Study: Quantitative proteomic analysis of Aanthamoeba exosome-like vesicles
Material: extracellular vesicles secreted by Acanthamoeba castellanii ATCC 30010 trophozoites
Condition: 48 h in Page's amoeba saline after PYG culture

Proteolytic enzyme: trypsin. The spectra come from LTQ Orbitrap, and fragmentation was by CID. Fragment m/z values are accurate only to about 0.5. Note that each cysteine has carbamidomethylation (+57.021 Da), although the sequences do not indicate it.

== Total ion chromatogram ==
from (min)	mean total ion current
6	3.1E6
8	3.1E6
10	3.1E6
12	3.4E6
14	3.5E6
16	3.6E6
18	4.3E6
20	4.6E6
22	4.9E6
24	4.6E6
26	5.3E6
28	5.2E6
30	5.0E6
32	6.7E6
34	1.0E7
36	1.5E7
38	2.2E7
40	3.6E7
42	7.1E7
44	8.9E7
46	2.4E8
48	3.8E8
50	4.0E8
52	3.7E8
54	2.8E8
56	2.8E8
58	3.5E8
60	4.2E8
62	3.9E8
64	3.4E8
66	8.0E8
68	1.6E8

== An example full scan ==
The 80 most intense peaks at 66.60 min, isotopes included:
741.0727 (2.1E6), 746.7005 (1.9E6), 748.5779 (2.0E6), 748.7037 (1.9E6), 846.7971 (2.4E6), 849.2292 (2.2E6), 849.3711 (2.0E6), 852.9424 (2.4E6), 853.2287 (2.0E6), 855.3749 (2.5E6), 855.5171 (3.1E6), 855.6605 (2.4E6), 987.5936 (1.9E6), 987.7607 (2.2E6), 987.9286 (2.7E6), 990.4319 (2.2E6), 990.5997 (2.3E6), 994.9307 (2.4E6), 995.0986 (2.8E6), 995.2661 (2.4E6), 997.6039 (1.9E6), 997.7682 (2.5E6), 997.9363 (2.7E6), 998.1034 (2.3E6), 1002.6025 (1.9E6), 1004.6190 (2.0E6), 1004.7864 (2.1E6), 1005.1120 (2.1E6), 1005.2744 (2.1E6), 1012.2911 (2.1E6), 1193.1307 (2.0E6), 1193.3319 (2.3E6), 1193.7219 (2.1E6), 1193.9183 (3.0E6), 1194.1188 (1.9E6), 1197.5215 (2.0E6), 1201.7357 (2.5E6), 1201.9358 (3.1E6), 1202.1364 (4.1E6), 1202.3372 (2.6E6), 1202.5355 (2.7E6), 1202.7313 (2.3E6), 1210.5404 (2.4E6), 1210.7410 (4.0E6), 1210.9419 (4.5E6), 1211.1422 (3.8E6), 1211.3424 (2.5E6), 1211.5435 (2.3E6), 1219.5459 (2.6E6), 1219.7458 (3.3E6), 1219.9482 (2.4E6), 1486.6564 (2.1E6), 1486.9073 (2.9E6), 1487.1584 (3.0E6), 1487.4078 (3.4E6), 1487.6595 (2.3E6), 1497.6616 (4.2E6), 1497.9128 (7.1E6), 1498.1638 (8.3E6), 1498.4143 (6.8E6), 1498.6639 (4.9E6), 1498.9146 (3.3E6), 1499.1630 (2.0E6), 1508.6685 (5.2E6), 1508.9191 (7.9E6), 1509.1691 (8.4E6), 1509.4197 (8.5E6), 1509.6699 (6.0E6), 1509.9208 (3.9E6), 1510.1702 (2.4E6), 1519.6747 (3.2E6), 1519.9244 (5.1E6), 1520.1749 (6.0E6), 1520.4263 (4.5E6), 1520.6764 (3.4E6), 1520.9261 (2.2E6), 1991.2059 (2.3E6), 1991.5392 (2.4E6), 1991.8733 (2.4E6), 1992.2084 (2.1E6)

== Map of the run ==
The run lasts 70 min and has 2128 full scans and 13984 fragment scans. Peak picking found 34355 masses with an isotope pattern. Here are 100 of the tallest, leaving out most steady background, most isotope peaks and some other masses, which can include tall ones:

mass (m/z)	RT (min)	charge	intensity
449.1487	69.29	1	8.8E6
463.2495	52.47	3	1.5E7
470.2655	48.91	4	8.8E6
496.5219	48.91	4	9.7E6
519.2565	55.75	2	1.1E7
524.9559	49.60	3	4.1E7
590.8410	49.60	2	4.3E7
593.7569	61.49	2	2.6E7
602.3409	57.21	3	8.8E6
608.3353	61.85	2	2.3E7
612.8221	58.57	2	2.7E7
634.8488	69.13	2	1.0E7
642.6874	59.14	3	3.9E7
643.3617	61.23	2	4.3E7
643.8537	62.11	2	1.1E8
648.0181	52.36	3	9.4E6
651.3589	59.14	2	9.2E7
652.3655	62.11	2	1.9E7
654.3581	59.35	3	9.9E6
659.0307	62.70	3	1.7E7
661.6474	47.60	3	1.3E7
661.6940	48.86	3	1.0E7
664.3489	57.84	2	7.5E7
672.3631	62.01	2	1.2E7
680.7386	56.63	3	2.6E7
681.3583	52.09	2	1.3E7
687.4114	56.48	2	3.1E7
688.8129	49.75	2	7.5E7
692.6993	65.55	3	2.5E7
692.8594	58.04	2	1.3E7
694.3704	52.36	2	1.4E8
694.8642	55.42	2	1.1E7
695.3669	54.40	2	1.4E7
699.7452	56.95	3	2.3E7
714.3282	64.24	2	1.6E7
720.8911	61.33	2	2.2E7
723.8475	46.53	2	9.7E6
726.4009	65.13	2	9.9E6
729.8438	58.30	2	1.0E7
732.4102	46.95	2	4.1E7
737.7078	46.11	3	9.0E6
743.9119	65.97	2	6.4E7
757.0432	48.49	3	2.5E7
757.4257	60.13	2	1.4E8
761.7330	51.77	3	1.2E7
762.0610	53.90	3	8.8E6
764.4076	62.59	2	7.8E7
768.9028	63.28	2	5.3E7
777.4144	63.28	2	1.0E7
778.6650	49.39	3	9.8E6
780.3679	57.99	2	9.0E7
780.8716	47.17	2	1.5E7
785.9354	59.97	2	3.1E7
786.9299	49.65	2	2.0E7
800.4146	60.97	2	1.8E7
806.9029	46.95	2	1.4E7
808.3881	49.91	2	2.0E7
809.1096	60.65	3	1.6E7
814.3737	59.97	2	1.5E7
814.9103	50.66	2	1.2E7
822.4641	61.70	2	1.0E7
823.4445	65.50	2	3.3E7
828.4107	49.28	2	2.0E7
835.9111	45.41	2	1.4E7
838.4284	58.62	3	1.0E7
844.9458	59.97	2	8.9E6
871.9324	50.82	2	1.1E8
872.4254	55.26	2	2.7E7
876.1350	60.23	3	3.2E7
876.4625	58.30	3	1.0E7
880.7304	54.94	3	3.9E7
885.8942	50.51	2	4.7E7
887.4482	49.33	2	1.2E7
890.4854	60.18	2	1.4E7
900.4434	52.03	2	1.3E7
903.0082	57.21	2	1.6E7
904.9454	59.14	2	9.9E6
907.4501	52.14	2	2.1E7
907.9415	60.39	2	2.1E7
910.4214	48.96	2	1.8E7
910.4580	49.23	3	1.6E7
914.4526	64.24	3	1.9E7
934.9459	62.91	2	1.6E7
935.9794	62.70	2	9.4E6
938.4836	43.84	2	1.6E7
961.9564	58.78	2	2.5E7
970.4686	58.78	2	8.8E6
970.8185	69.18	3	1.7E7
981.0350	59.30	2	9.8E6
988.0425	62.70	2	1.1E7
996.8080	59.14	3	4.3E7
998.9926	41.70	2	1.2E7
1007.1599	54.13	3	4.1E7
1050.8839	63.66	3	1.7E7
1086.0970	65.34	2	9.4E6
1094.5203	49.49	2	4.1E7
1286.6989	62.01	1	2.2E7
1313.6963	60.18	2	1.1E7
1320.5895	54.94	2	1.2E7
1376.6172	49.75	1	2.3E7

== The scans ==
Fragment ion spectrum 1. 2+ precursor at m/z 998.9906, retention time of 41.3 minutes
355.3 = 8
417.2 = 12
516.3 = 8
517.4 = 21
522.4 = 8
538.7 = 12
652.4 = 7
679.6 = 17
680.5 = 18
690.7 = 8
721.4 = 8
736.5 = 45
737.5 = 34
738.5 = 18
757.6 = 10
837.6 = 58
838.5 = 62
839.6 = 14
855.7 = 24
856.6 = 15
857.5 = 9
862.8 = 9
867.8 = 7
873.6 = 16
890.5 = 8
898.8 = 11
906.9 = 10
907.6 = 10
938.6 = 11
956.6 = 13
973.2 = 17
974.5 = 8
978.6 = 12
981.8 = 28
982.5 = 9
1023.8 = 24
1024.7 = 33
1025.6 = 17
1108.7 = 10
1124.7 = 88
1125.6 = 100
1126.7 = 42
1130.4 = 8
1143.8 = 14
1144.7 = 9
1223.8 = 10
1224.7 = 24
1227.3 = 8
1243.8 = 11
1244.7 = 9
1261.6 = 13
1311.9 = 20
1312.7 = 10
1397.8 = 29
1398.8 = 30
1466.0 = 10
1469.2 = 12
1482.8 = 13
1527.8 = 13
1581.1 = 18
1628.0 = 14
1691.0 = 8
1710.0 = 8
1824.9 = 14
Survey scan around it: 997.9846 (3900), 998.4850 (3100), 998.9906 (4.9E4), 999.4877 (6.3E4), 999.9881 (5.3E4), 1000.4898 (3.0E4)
Peaks accounted for:
y(3) +QNR 417.2
y(4) +V 516.3
y(5) +Y 679.6
y(6) +G 736.5
y(7) +T 837.6
y(8) +W 1023.8
y(9) +T 1124.7
y(10) +V 1223.8
y(12) +SS 1397.8
y(14) +TE 1628.0
b(9) 873.6
b(10) +T 974.5
b(15) 1581.1
y(12)-H2O 2+ 690.7
b(8)-NH3 757.6
b(10)-H2O 956.6
b(11)-NH3 1143.8
b(12)-H2O 1243.8
b(16)-H2O 1691.0
b(11)-NH3 iso1 1144.7
y(12) iso1 1398.8
Peptide matches:
#1 IAANTESSVTWTGYVQNR (99%)

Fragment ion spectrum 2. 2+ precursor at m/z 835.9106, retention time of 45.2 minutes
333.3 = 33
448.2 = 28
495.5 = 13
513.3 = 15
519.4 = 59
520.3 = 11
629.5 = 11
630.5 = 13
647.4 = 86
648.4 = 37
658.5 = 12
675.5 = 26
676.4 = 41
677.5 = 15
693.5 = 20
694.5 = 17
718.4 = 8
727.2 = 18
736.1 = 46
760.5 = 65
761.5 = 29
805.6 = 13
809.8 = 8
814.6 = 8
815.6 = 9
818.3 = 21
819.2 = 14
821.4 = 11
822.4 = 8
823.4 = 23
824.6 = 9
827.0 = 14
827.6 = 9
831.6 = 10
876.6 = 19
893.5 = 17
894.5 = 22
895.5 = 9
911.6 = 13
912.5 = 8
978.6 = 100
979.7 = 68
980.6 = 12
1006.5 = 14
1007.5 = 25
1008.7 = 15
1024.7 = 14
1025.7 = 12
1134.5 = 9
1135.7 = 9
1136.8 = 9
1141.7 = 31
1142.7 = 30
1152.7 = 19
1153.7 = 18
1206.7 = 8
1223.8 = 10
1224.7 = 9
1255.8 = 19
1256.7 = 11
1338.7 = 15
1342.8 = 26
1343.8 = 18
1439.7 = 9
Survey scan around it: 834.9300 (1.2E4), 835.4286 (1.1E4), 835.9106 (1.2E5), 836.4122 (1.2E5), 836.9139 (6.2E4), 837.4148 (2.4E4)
Peaks accounted for:
y(3) +TGR 333.3
y(4) +D 448.2
y(5) +A 519.4
y(6) +Q 647.4
y(7) +L 760.5
y(8) +A 831.6
y(9) +F 978.6
y(10) +Y 1141.7
y(11) +N 1255.8
y(12) +S 1342.8
y(14) 2+ +GA 736.1
b(7) 693.5
b(9) +FA 911.6
b(10) +L 1024.7
b(11) +Q 1152.7
b(12) +A 1223.8
b(13) +D 1338.7
b(14) +T 1439.7
y(8)-NH3 814.6
b(6)-NH3 513.3
b(7)-H2O 675.5
b(7)-NH3 676.4
b(8)-NH3 823.4
b(9)-H2O 893.5
b(9)-NH3 894.5
b(10)-H2O 1006.5
b(10)-NH3 1007.5
b(12)-NH3 1206.7
p-H2O 2+ 827.0
y(5) iso1 520.3
y(6) iso1 648.4
b(7)-NH3 iso1 677.5
y(7) iso1 761.5
b(8)-NH3 iso1 824.6
b(9)-NH3 iso1 895.5
b(9) iso1 912.5
y(9) iso1 979.7
b(10)-NH3 iso1 1008.7
b(10) iso1 1025.7
b(11) iso1 1153.7
b(12) iso1 1224.7
y(11) iso1 1256.7
y(12) iso1 1343.8
Peptide matches:
#1 SLGASNYFALQADTGR (99%)

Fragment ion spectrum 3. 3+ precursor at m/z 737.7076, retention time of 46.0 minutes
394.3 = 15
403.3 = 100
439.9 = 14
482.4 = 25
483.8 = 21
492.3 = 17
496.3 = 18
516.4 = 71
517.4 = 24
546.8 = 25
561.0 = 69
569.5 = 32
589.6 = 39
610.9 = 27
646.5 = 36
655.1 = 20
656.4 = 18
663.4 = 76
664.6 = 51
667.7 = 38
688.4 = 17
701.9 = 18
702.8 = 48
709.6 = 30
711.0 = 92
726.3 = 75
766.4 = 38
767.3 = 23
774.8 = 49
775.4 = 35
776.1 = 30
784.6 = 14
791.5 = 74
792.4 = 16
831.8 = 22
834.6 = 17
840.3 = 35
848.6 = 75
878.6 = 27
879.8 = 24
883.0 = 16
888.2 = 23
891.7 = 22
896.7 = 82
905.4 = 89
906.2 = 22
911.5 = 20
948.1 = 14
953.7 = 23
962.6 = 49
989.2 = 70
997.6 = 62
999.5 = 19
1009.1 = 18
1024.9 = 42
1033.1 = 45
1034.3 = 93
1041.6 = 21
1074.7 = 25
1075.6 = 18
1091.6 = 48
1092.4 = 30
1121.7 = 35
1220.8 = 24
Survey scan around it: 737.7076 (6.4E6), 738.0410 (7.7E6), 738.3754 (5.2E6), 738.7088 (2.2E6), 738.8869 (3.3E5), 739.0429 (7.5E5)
Peaks accounted for:
y(4) 403.3
y(5) +I 516.4
y(6) +F 663.4
y(7) +Q 791.5
y(10) +GNE 1091.6
y(11) +E 1220.8
y(11) 2+ 610.9
y(12) 2+ +L 667.7
y(16) 2+ 888.2
b(8) 878.6
b(8) 2+ 439.9
b(9) 2+ +L 496.3
b(10) 2+ +E 561.0
b(11) 2+ +G 589.6
b(12) 2+ +N 646.5
b(13) 2+ +E 711.0
b(15) 2+ +QF 848.6
b(16) 2+ +I 905.4
b(18) 2+ +NA 997.6
b(19) 2+ +A 1033.1
b(13)-H2O 2+ 701.9
b(14) 2+ or y(14) 2+ 774.8
y(5) iso1 517.4
y(7) iso1 792.4
y(10) iso1 1092.4
Peptide matches:
#1 LGEHNIDVLEGNEQFINAAK (99%)

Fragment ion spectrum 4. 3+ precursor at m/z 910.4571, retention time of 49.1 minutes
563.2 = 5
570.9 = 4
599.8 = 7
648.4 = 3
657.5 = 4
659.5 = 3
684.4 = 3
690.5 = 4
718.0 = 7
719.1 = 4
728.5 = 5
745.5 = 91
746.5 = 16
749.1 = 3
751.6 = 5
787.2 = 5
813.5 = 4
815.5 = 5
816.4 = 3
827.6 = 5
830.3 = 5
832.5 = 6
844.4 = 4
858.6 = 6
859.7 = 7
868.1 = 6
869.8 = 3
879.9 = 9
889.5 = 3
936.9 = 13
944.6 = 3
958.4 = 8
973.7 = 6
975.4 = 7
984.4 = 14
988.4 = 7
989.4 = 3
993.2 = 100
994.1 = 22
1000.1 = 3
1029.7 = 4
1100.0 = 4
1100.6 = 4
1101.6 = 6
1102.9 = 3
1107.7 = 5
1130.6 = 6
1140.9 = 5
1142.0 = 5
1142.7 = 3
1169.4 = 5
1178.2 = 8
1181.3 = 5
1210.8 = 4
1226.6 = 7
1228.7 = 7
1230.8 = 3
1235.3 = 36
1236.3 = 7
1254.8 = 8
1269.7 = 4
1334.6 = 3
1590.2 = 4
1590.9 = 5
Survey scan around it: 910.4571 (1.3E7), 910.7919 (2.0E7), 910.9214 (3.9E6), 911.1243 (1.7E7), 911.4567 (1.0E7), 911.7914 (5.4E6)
Peaks accounted for:
y(5) 648.4
y(6) +P 745.5
y(7) +I 858.6
y(12) 1254.8
y(14) 2+ +SC 751.6
b(6) 659.5
b(8) +GV 815.5
b(13) 1228.7
b(19) 2+ 879.9
b(20) 2+ +N 936.9
b(21) 2+ +I 993.2
b(24) 2+ +PCI 1178.2
y(6)-NH3 728.5
b(21)-H2O 2+ 984.4
y(6) iso1 746.5
b(8) iso1 816.4
Peptide matches:
#1 KAECAVGVAAAISSCGGPANIPCIISR (90%)

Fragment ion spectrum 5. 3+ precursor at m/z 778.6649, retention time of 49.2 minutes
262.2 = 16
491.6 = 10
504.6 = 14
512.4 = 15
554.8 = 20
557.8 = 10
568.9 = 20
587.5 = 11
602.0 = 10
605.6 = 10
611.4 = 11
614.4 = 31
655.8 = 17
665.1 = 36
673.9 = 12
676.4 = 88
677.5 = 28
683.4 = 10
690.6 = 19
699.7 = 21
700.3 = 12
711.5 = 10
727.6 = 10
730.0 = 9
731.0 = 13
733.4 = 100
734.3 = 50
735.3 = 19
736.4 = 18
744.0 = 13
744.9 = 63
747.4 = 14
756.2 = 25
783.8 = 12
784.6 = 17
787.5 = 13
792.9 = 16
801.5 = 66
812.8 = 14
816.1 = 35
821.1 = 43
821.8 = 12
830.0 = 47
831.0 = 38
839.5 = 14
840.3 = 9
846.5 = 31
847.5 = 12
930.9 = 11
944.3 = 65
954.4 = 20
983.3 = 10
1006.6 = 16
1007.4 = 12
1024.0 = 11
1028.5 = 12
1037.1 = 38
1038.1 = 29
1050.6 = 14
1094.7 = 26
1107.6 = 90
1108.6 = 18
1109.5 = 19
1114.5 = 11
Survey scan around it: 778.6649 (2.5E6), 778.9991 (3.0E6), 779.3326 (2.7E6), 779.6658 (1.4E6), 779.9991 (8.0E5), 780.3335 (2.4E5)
Peaks accounted for:
y(2) +DK 262.2
y(5) +PMW 676.4
y(6) +G 733.4
y(7) +L 846.5
y(8) +C 1006.6
y(9) +T 1107.6
b(7) 839.5
b(8) +D 954.4
b(9) +C 1114.5
b(9) 2+ 557.8
b(10) 2+ +I 614.4
b(11) 2+ +T 665.1
b(12) 2+ +C 744.9
b(13) 2+ +L 801.5
b(14) 2+ +G 830.0
b(16) 2+ +PM 944.3
b(17) 2+ +W 1037.1
b(18) 2+ +D 1094.7
b(11)-H2O 2+ 655.8
b(14)-H2O 2+ 821.1
a(6) 683.4
y(5) iso1 677.5
y(6) iso1 734.3
b(7) iso1 840.3
y(7) iso1 847.5
y(8) iso1 1007.4
y(9) iso1 1108.6
Peptide matches:
#1 DCQHGLQDCITCLGPMWDK (99%)

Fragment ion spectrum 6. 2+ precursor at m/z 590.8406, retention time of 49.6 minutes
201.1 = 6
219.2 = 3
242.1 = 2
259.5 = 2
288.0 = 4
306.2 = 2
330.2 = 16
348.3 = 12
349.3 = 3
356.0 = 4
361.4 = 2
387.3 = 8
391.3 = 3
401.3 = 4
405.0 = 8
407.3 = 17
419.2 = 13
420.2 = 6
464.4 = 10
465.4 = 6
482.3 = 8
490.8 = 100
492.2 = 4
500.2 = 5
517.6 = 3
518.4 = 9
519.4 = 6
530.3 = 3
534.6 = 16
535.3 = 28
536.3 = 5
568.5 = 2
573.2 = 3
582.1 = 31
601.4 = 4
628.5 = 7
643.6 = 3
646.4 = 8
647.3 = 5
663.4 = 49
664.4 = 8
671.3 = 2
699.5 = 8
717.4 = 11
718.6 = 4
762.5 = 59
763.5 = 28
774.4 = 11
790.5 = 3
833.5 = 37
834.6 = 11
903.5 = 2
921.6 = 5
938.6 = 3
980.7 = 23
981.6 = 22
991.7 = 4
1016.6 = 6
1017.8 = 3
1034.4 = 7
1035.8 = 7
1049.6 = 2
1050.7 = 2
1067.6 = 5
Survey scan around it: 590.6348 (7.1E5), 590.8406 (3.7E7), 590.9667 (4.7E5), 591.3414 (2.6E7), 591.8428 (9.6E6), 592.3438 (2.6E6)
Peaks accounted for:
y(3) +FIK 407.3
y(4) +G 464.4
y(5) +A 535.3
y(6) +Q 663.4
y(7) +V 762.5
y(8) +A 833.5
y(9) +F 980.7
y(9) 2+ 490.8
y(10) +S 1067.6
y(10) 2+ 534.6
b(2) +LS 201.1
b(3) +F 348.3
b(4) +A 419.2
b(5) +V 518.4
b(7) +QA 717.4
b(8) +G 774.4
b(9) +F 921.6
y(2)-H2O 242.1
y(10)-H2O 1049.6
y(10)-NH3 1050.7
b(3)-H2O 330.2
b(4)-H2O 401.3
b(5)-H2O 500.2
b(6)-H2O 628.5
b(7)-H2O 699.5
b(9)-H2O 903.5
b(10)-H2O 1016.6
a(4) 391.3
p-H2O 2+ 582.1
y(5) iso1 536.3
y(6) iso1 664.4
y(7) iso1 763.5
y(8) iso1 834.6
Peptide matches:
#1 LSFAVQAGFIK (99%)

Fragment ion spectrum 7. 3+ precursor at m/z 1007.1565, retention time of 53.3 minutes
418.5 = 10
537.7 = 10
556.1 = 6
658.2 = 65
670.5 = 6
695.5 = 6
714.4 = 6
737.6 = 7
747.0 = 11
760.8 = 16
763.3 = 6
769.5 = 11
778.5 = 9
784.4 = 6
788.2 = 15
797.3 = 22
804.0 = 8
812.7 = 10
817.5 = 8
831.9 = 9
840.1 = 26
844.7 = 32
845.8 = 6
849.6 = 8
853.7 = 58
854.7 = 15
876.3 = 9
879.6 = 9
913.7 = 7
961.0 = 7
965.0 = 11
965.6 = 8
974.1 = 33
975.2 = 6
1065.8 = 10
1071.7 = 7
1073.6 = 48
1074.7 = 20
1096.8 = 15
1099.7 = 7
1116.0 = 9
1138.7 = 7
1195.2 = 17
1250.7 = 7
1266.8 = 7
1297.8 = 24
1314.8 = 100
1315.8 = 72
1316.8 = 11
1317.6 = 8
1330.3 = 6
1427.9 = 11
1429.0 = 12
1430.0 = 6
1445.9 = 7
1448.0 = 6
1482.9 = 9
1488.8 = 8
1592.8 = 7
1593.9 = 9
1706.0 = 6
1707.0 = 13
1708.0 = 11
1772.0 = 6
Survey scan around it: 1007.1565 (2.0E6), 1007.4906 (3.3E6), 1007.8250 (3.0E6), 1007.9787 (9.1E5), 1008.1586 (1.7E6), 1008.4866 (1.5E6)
Peaks accounted for:
y(3) +GWR 418.5
y(10) 1073.6
y(10) 2+ 537.7
y(13) +PGS 1314.8
y(13) 2+ 658.2
y(14) +L 1427.9
y(14) 2+ 714.4
y(19) 2+ 961.0
b(7) 812.7
b(8) +T 913.7
b(9) +W 1099.7
b(14) 1592.8
b(14) 2+ 797.3
b(15) +L 1706.0
b(15) 2+ 853.7
b(18) 2+ +PGS 974.1
b(21) 2+ +PGE 1116.0
b(26) 2+ 1330.3
y(13)-NH3 1297.8
b(10)-H2O 1138.7
b(14)-H2O 2+ 788.2
b(15)-H2O 2+ 844.7
b(18)-H2O 2+ 965.0
a(9) 1071.7
y(10) iso1 1074.7
y(13) iso1 1315.8
y(14) iso1 1429.0
b(14) iso1 1593.9
Peptide matches:
#1 SRPTQELTWGSEGYLPGSPGEASLTGWR (90%)

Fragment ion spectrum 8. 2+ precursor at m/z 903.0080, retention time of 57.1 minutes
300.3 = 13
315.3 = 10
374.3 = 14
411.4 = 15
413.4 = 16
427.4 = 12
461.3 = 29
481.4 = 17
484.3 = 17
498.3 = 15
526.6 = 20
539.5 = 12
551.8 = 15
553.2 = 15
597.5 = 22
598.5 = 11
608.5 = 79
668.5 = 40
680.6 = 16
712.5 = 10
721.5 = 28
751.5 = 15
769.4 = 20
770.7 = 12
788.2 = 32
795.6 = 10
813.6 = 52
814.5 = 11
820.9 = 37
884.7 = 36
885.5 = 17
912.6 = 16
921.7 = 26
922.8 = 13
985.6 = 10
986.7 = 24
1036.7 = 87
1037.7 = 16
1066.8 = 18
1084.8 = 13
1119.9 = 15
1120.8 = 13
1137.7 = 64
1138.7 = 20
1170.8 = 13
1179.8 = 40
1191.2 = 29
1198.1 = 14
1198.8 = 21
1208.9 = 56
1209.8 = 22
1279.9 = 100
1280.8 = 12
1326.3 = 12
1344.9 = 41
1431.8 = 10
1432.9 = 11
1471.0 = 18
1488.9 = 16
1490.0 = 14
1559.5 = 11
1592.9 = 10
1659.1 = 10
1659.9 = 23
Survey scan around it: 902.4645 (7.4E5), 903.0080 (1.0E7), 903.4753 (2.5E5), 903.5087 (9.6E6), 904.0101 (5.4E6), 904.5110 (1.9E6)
Peaks accounted for:
y(4) 374.3
y(5) +S 461.3
y(6) +F 608.5
y(7) +L 721.5
y(8) +V 820.9
y(9) +T 921.7
y(10) +D 1036.7
y(11) +T 1137.7
y(12) +A 1208.9
y(13) +A 1279.9
y(16) +EAI 1592.9
b(4) 413.4
b(5) +I 526.6
b(6) +A 597.5
b(7) +A 668.5
b(8) +T 769.4
b(9) +D 884.7
b(10) +T 985.6
b(11) +V 1084.8
b(13) +LF 1344.9
b(14) +S 1431.8
b(15) +G 1488.9
b(17) +AV 1659.1
y(3)-NH3 300.3
y(16)-H2O 2+ 788.2
b(8)-H2O 751.5
b(11)-H2O 1066.8
b(12)-H2O 1179.8
b(15)-H2O 1471.0
b(6) iso1 598.5
y(9) iso1 922.8
y(10) iso1 1037.7
y(11) iso1 1138.7
y(12) iso1 1209.8
y(13) iso1 1280.8
b(14) iso1 1432.9
b(15) iso1 1490.0
Peptide matches:
#1 LVEAIAATDTVLFSGAVK (99%)

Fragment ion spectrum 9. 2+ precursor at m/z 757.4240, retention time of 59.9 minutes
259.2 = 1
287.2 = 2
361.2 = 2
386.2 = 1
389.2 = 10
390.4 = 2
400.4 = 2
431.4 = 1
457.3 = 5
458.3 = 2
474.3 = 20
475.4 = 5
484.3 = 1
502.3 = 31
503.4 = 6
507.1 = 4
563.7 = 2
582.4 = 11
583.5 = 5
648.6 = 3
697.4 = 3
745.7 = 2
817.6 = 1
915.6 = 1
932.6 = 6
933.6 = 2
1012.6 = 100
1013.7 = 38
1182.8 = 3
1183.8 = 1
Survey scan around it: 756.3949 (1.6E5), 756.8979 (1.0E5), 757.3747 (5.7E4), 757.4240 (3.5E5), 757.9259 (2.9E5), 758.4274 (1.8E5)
Peaks accounted for:
y(6) 582.4
y(7) +D 697.4
y(10) +PFA 1012.6
y(10) 2+ 507.1
y(12) +GI 1182.8
y(13) 2+ +L 648.6
b(4) 389.2
b(5) +I 502.3
b(8) +PFA 817.6
b(9) +D 932.6
b(5)-H2O 484.3
a(4) 361.2
a(5) 474.3
b(4) iso1 390.4
b(5) iso1 503.4
y(6) iso1 583.5
b(9) iso1 933.6
y(10) iso1 1013.7
y(12) iso1 1183.8
Peptide matches:
#1 AFLGIPFADPPLGAK (99%)

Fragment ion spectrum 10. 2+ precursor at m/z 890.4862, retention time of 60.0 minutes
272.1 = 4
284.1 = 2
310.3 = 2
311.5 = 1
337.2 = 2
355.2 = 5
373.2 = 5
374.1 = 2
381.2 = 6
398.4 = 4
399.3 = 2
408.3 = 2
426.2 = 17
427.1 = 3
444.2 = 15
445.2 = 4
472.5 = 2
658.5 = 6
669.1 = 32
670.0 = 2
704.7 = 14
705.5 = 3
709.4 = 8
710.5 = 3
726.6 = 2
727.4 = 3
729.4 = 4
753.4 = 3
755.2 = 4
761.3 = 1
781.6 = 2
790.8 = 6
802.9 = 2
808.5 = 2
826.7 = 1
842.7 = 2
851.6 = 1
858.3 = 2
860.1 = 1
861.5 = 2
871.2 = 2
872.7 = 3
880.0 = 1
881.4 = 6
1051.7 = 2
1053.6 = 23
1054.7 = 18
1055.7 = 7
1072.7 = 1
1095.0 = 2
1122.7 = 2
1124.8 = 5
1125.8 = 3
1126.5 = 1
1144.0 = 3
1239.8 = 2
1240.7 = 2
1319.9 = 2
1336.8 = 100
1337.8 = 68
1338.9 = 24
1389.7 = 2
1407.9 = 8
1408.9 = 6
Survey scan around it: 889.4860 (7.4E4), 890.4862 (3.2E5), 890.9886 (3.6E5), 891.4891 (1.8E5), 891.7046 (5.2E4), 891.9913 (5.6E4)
Peaks accounted for:
y(5) 658.5
y(6) +A 729.4
y(7) +I 842.7
y(9) +PN 1053.6
y(10) +A 1124.8
y(12) +PD 1336.8
y(12) 2+ 669.1
y(13) 2+ +A 704.7
y(14) 2+ +T 755.2
b(3) +AEA 272.1
b(5) +TA 444.2
b(8) +PDA 727.4
b(12) 1122.7
b(5)-H2O 426.2
b(8)-H2O 709.4
p-H2O 2+ 881.4
b(5)-H2O iso1 427.1
b(5) iso1 445.2
b(8)-H2O iso1 710.5
y(9) iso1 1054.7
y(10) iso1 1125.8
y(12) iso1 1337.8
Peptide matches:
#1 AEATAPDAPNIAWVLLK (99%)

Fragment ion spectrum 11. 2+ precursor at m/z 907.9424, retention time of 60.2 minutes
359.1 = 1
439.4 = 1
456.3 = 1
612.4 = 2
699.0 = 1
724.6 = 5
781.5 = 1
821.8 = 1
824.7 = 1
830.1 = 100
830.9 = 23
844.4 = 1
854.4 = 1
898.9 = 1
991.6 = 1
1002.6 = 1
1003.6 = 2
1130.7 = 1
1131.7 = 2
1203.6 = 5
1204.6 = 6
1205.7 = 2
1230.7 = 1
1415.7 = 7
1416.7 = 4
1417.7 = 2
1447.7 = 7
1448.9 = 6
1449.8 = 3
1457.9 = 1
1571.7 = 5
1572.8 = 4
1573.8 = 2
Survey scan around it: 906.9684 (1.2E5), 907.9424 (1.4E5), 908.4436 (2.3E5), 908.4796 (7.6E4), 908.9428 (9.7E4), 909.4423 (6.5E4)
Peaks accounted for:
y(10) 1203.6
y(12) +PF 1447.7
y(12) 2+ 724.6
y(14) 2+ +PN 830.1
b(14) 1571.7
y(12) iso1 1448.9
b(14) iso1 1572.8
Peptide matches:
#1 GVPNPFPDFGWEIDPK (99%)

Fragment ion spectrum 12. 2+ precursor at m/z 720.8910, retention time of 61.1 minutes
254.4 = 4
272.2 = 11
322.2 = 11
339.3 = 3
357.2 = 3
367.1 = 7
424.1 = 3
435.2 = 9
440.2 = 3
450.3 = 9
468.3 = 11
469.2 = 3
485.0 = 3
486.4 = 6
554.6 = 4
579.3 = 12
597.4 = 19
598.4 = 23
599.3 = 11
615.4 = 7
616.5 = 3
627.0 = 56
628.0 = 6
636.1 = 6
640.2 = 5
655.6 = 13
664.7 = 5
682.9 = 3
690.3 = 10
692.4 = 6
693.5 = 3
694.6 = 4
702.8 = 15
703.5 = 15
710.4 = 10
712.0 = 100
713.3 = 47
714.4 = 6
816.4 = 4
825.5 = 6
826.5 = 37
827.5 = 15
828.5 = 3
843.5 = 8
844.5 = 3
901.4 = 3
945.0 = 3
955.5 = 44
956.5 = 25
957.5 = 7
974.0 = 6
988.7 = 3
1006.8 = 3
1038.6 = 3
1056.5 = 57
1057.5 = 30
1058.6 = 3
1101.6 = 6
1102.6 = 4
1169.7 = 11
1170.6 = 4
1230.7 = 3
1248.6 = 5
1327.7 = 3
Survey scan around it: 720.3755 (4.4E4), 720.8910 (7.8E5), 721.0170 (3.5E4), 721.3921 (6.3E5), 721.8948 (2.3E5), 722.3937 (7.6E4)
Peaks accounted for:
y(2) +FR 322.2
y(3) +L 435.2
y(4) +Y 598.4
y(6) +ID 826.5
y(7) +E 955.5
y(8) +T 1056.5
y(9) +L 1169.7
y(11) +GT 1327.7
b(3) +LGT 272.2
b(5) +LT 486.4
b(6) +E 615.4
b(8) +ID 843.5
y(8)-H2O 1038.6
y(10)-H2O 2+ 627.0
y(11)-H2O 2+ 655.6
b(5)-H2O 468.3
b(6)-H2O 597.4
b(7)-H2O 710.4
b(8)-H2O 825.5
b(10)-H2O 1101.6
a(4) 357.2
p-H2O 2+ 712.0
b(5)-H2O iso1 469.2
y(4) iso1 599.3
b(6) iso1 616.5
y(6) iso1 827.5
b(8) iso1 844.5
y(7) iso1 956.5
y(8) iso1 1057.5
b(10)-H2O iso1 1102.6
y(9) iso1 1170.6
Peptide matches:
#1 LGTLTEIDYLFR (99%)

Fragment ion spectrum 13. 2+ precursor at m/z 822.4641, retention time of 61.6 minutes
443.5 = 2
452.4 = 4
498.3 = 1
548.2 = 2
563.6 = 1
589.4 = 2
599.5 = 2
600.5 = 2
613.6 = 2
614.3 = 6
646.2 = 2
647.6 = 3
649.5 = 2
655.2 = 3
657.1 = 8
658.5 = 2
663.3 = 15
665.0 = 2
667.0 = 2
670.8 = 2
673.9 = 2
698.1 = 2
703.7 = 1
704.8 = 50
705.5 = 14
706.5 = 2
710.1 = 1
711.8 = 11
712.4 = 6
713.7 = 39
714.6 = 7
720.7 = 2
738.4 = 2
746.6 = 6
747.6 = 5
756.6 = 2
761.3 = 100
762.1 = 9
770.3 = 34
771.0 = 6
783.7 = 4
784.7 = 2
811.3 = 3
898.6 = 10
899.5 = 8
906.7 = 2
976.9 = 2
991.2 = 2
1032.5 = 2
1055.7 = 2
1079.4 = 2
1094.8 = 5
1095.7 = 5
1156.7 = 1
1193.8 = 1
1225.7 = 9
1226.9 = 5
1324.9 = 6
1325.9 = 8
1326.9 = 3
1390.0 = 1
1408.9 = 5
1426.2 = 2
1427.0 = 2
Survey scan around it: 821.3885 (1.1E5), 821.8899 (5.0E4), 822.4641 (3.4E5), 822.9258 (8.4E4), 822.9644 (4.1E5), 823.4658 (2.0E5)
Peaks accounted for:
y(7) 746.6
b(4) 452.4
b(5) +F 599.5
b(7) +AL 783.7
b(8) +D 898.6
b(10) +PV 1094.8
b(11) +M 1225.7
b(12) +V 1324.9
b(12) 2+ 663.3
b(13) 2+ +T 713.7
b(14) 2+ +I 770.3
b(13)-NH3 1408.9
b(13)-H2O 2+ 704.8
b(14)-H2O 2+ 761.3
b(7) iso1 784.7
b(8) iso1 899.5
b(11) iso1 1226.9
Peptide matches:
#1 RVPVFALDPVMVTIS (99%)

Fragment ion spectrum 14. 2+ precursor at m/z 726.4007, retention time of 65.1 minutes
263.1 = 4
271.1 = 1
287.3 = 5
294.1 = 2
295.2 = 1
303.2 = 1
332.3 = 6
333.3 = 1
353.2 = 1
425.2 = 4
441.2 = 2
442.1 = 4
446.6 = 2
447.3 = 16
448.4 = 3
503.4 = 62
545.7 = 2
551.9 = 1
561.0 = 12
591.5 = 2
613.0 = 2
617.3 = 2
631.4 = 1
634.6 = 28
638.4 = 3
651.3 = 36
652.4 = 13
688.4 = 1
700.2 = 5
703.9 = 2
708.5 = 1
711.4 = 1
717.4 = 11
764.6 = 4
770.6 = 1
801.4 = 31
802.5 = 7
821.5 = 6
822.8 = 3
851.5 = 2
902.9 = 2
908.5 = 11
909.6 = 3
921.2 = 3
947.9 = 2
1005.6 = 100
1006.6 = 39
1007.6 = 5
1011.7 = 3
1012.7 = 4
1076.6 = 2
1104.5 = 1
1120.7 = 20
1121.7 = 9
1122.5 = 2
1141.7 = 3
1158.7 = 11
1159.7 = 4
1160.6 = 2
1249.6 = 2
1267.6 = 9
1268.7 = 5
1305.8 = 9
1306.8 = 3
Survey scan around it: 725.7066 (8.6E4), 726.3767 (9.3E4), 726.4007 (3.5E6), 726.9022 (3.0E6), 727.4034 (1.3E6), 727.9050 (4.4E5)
Peaks accounted for:
y(3) +FFK 441.2
y(5) +PL 651.3
y(6) +L 764.6
y(7) +G 821.5
y(8) +S 908.5
y(9) +P 1005.6
y(9) 2+ 503.4
y(10) +D 1120.7
y(10) 2+ 561.0
y(11) +F 1267.6
y(11) 2+ 634.6
b(3) +ALF 332.3
b(4) +D 447.3
b(8) 801.4
b(10) +PL 1011.7
b(11) +F 1158.7
b(12) +F 1305.8
b(11)-NH3 1141.7
p-H2O 2+ 717.4
b(4) iso1 448.4
y(5) iso1 652.4
b(8) iso1 802.5
y(8) iso1 909.6
y(9) iso1 1006.6
y(10) iso1 1121.7
b(11) iso1 1159.7
y(11) iso1 1268.7
b(12) iso1 1306.8
Peptide matches:
#1 ALFDPSGLPLFFK (99%)

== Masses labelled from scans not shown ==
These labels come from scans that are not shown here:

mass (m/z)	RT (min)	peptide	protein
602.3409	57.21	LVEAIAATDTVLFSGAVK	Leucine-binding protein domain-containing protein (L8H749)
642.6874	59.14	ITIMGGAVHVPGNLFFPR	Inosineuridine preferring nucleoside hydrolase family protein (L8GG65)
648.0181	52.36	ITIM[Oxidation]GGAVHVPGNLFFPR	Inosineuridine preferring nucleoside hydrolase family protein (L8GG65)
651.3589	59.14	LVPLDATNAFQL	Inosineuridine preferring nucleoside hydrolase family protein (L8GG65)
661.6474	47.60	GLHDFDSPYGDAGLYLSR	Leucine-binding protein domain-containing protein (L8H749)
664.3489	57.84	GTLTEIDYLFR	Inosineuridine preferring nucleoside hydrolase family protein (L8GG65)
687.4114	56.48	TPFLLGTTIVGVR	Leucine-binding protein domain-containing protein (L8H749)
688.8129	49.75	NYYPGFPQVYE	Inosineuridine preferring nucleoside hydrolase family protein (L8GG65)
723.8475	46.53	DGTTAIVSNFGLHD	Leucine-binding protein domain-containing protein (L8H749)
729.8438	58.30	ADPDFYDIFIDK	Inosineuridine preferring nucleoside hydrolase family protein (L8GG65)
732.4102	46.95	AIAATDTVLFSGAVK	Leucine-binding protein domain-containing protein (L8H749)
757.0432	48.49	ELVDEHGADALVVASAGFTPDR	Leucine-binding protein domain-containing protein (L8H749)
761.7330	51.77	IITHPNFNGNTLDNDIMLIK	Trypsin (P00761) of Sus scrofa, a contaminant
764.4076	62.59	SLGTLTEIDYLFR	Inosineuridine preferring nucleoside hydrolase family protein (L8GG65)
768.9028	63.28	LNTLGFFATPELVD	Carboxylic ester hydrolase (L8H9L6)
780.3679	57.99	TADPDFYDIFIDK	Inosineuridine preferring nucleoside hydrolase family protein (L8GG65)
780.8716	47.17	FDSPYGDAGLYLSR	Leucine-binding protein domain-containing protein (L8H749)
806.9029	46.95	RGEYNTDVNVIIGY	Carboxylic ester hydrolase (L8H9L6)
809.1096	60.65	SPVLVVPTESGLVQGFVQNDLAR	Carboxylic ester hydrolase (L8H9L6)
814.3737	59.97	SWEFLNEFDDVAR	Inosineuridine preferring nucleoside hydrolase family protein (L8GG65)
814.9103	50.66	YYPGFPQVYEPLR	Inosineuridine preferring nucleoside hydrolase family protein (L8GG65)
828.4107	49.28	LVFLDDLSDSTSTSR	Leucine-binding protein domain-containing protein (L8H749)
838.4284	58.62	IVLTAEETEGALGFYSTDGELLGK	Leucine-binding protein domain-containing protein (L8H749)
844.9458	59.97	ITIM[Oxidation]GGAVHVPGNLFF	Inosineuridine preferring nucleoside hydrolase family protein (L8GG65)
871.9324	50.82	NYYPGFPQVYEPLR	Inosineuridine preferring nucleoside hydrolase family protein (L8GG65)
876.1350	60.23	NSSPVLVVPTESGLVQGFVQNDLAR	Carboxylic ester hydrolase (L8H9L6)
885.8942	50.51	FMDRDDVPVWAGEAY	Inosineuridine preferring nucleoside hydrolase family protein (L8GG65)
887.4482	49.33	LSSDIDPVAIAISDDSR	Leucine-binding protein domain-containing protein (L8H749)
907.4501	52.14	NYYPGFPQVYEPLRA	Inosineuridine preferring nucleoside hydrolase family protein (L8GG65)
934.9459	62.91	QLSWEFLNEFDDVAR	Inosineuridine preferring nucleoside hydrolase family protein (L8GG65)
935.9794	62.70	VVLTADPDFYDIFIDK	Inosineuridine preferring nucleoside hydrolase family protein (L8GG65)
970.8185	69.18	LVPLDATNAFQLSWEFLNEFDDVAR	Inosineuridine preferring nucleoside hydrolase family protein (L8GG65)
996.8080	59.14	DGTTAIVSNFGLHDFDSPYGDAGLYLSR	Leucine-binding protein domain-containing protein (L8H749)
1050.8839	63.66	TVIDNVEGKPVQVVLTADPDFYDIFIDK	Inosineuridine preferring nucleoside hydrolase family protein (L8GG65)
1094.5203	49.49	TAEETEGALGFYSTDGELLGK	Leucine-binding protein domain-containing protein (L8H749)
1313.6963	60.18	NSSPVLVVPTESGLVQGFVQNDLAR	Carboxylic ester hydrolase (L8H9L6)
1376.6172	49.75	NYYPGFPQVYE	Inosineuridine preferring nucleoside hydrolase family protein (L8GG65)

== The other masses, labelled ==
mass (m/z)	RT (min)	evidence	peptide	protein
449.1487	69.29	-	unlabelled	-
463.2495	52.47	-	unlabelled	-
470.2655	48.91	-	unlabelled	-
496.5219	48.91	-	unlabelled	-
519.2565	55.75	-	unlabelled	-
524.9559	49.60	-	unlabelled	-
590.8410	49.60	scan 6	LSFAVQAGFIK	Chorismate mutase subfamily protein (L8GTD0)
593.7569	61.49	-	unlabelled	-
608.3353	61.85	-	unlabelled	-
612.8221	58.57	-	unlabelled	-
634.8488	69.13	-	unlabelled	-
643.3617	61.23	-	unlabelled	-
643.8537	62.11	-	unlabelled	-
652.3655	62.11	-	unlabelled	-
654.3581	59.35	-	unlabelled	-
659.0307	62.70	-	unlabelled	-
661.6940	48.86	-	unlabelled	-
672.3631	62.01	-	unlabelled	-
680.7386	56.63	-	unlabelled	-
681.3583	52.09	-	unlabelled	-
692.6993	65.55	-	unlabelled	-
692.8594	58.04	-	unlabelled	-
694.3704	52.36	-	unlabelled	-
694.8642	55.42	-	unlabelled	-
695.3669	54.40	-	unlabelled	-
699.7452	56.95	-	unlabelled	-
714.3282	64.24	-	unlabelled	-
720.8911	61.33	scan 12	LGTLTEIDYLFR	Inosineuridine preferring nucleoside hydrolase family protein (L8GG65)
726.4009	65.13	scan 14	ALFDPSGLPLFFK	Amine oxidase (L8GK33)
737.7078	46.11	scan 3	LGEHNIDVLEGNEQFINAAK	Trypsin (P00761) of Sus scrofa, a contaminant
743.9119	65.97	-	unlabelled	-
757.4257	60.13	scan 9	AFLGIPFADPPLGAK	Carboxylic ester hydrolase (L8H9L6)
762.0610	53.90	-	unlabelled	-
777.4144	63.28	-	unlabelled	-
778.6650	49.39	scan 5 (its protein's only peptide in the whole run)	DCQHGLQDCITCLGPMWDK	Uncharacterized protein (L8HGL2) (rests on one peptide)
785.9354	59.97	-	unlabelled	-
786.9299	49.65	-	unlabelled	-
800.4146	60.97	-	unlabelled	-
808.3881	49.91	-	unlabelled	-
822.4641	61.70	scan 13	RVPVFALDPVMVTIS	Leucine-binding protein domain-containing protein (L8GCL7)
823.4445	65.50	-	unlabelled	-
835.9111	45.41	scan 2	SLGASNYFALQADTGR	PQQ enzyme repeat domain containing protein (L8GUL7)
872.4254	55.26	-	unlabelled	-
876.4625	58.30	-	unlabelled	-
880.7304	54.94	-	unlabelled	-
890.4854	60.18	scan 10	AEATAPDAPNIAWVLLK	Exported protein, putative (L8H0M4)
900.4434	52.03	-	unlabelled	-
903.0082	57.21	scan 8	LVEAIAATDTVLFSGAVK	Leucine-binding protein domain-containing protein (L8H749)
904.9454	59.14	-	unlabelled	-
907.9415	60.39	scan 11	GVPNPFPDFGWEIDPK	linoleate 8R-lipoxygenase (L8GJT1)
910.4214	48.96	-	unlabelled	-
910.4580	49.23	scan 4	KAECAVGVAAAISSCGGPANIPCIISR	Acanthaporin domain-containing protein (L8H629)
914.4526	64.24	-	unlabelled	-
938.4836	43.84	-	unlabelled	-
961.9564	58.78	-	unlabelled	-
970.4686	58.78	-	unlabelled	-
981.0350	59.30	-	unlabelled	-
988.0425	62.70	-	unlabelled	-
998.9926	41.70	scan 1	IAANTESSVTWTGYVQNR	Uncharacterized protein (L8H297)
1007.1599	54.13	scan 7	SRPTQELTWGSEGYLPGSPGEASLTGWR	Uncharacterized protein (L8HGF5)
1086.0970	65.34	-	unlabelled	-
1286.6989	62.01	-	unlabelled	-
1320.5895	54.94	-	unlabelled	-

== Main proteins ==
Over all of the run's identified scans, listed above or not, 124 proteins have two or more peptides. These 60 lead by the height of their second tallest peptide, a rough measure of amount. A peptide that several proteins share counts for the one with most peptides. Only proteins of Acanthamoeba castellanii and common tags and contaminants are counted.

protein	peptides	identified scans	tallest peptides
Inosineuridine preferring nucleoside hydrolase family protein (ACA1_101060, L8GG65)	93	312	1.1E8 9.2E7 9.0E7
Carboxylic ester hydrolase (ACA1_183640, L8H9L6)	51	108	1.4E8 5.3E7 3.2E7
Leucine-binding protein domain-containing protein (ACA1_279470, L8H749)	101	273	4.3E7 4.1E7 4.1E7
Trypsin (P00761, Sus scrofa), a common contaminant	11	30	1.2E7 9.0E6 2.6E6
Leucine-binding protein domain-containing protein (ACA1_109120, L8GCL7)	42	99	1.0E7 7.8E6 5.6E6
Exported protein, putative (ACA1_207480, L8H0M4)	13	25	1.4E7 7.1E6 8.7E5
linoleate 8R-lipoxygenase (ACA1_097600, L8GJT1)	48	102	2.1E7 7.0E6 3.4E6
Chorismate mutase subfamily protein (ACA1_187750, L8GTD0)	23	63	4.3E7 6.0E6 4.9E6
Uncharacterized protein (ACA1_045380, L8H297)	17	110	1.2E7 5.7E6 3.7E6
Inosineuridine preferring nucleoside hydrolase family protein (ACA1_391430, L8GQ41)	9	29	6.5E6 4.6E6 1.8E6
Phosphoesterase family protein (ACA1_183960, L8H8F6)	9	16	1.1E7 3.8E6 4.7E5
Acetylcholinesterase (ACA1_003110, L8GV58)	13	29	5.5E6 3.2E6 1.9E6
Amine oxidase (ACA1_097590, L8GK33)	4	7	9.9E6 2.8E6 3.2E5
Proteasome subunit alpha type (ACA1_170940, L8HH61)	11	24	2.8E6 2.4E6 1.9E6
Uncharacterized protein (ACA1_114830, L8H5V4)	6	13	2.9E6 2.2E6 1.1E6
Phospholipase (ACA1_280270, L8H655)	10	21	3.1E6 2.1E6 1.7E6
Chorismate mutase, putative (ACA1_069820, L8HDT6)	15	35	5.7E6 1.9E6 1.7E6
aspartyl aminopeptidase (ACA1_366680, L8GPK5)	5	8	3.2E6 1.9E6 8.2E5
DUF1838 domain-containing protein (ACA1_090280, L8GUQ6)	8	14	4.3E6 1.8E6 1.5E6
Zinc finger protein (ACA1_066080, L8GXW3)	13	30	5.5E6 1.5E6 1.4E6
Uncharacterized protein (ACA1_314550, L8HGF5)	10	28	4.1E7 1.4E6 1.2E6
Acanthaporin domain-containing protein (ACA1_116700, L8H629)	5	18	1.6E7 1.3E6 5.7E5
GDSLlike lipase/acylhydrolase domain containing protein (ACA1_384400, L8HBE9)	9	15	1.8E6 1.3E6 8.4E5
aspartyl aminopeptidase (ACA1_366690, L8GM39)	7	18	1.5E6 1.2E6 8.6E5
Uncharacterized protein (ACA1_062680, L8GWC9)	9	16	1.4E6 1.2E6 9.8E5
Vacuolar protein 8 (ACA1_275830, L8GQE7)	14	28	5.5E6 1.1E6 7.7E5
C2 domain containing protein (ACA1_071990, L8HED5)	3	5	3.2E6 1.1E6 2.5E5
Proteasome subunit beta (ACA1_057790, L8GX50)	8	25	2.6E6 1.0E6 8.3E5
Proteasome subunit alpha type (ACA1_389440, L8GES1)	7	17	2.1E6 1.0E6 6.7E5
Secreted protein (ACA1_033720, L8GGX2)	7	9	1.6E6 1.0E6 4.3E5
thioredoxin-disulfide reductase (NADPH) (ACA1_153040, L8HG59)	4	8	1.5E6 1.0E6 7.7E5
Uncharacterized protein (ACA1_027500, L8H6C8)	4	7	3.2E6 9.8E5 2.7E5
GM2activator protein (ACA1_091540, L8GII7)	2	6	2.2E6 9.6E5
Kelch repeat-containing protein (ACA1_233440, L8H3E5)	15	29	9.7E5 9.3E5 7.7E5
Proteasome subunit beta (ACA1_264010, L8H455)	5	17	1.7E6 8.5E5 4.1E5
20S proteasome alpha subunit F, putative (ACA1_194920, L8H5G5)	8	15	1.3E6 8.5E5 4.3E5
thioredoxin-dependent peroxiredoxin (ACA1_158790, L8H9D0)	3	8	1.1E6 8.1E5 3.1E4
PQQ enzyme repeat domain containing protein (ACA1_088220, L8GUL7)	22	51	1.4E7 8.0E5 6.4E5
Acyloxyacyl hydrolase (ACA1_113860, L8H4D7)	4	7	1.0E6 7.9E5 3.2E4
Acyloxyacyl hydrolase (ACA1_253120, L8HD62)	9	18	1.1E6 7.7E5 6.8E5
Peptidase family m1 domain containing protein (ACA1_217330, L8GQB4)	13	22	1.5E6 7.3E5 3.6E5
Eukaryotic porin protein (ACA1_105930, L8GMR7)	12	21	8.7E5 7.2E5 1.9E5
Uncharacterized protein (ACA1_376780, L8HHM4)	7	17	3.8E6 7.1E5 5.9E5
Peptidase S8 and S53 subtilisin kexin sedolisin, putative (ACA1_223330, L8GSQ9)	4	10	1.5E6 7.1E5 5.0E5
Uncharacterized protein (ACA1_050380, L8H3U6)	4	7	1.6E6 6.7E5 6.2E5
Uncharacterized protein (ACA1_282450, L8H7I2)	5	7	9.1E5 6.6E5 2.4E5
Uncharacterized protein (ACA1_203710, L8GTS0)	6	9	2.1E6 6.4E5 3.2E5
Leucine aminopeptidase 3, putative (ACA1_369160, L8GY57)	5	7	7.3E5 6.4E5 4.7E5
Glycoside hydrolase 15like protein (ACA1_329680, L8GHW7)	2	4	1.3E6 6.3E5
Uncharacterized protein (ACA1_393020, L8H2Q6)	4	10	1.3E6 6.2E5 2.2E5
Vinculin (ACA1_232820, L8H0Z3)	10	20	6.8E5 6.0E5 5.7E5
MyosinI binding protein, putative (ACA1_218370, L8GRB9)	3	6	1.7E6 5.7E5 4.3E5
Uncharacterized protein (ACA1_023990, L8GI20)	3	16	2.4E6 5.5E5 3.6E5
DUF4773 domain-containing protein (ACA1_068890, L8HDN4)	4	6	6.0E5 5.5E5 2.9E5
Uncharacterized protein (ACA1_020920, L8GTU9)	6	13	1.0E6 5.4E5 1.0E5
Beta-ureidopropionase (ACA1_295740, L8HLD9)	8	14	2.6E6 5.3E5 4.5E5
Amidohydrolase domain containing protein (ACA1_165810, L8HGR3)	6	13	7.0E5 5.3E5 2.2E5
Transmembrane protein (ACA1_098020, L8GJ95)	2	3	1.2E6 5.3E5
Filamin repeat domain containing protein (ACA1_149410, L8HDD6)	2	4	5.9E5 5.2E5
Uncharacterized protein (ACA1_251620, L8H9T1)	7	21	7.5E5 5.0E5 1.9E5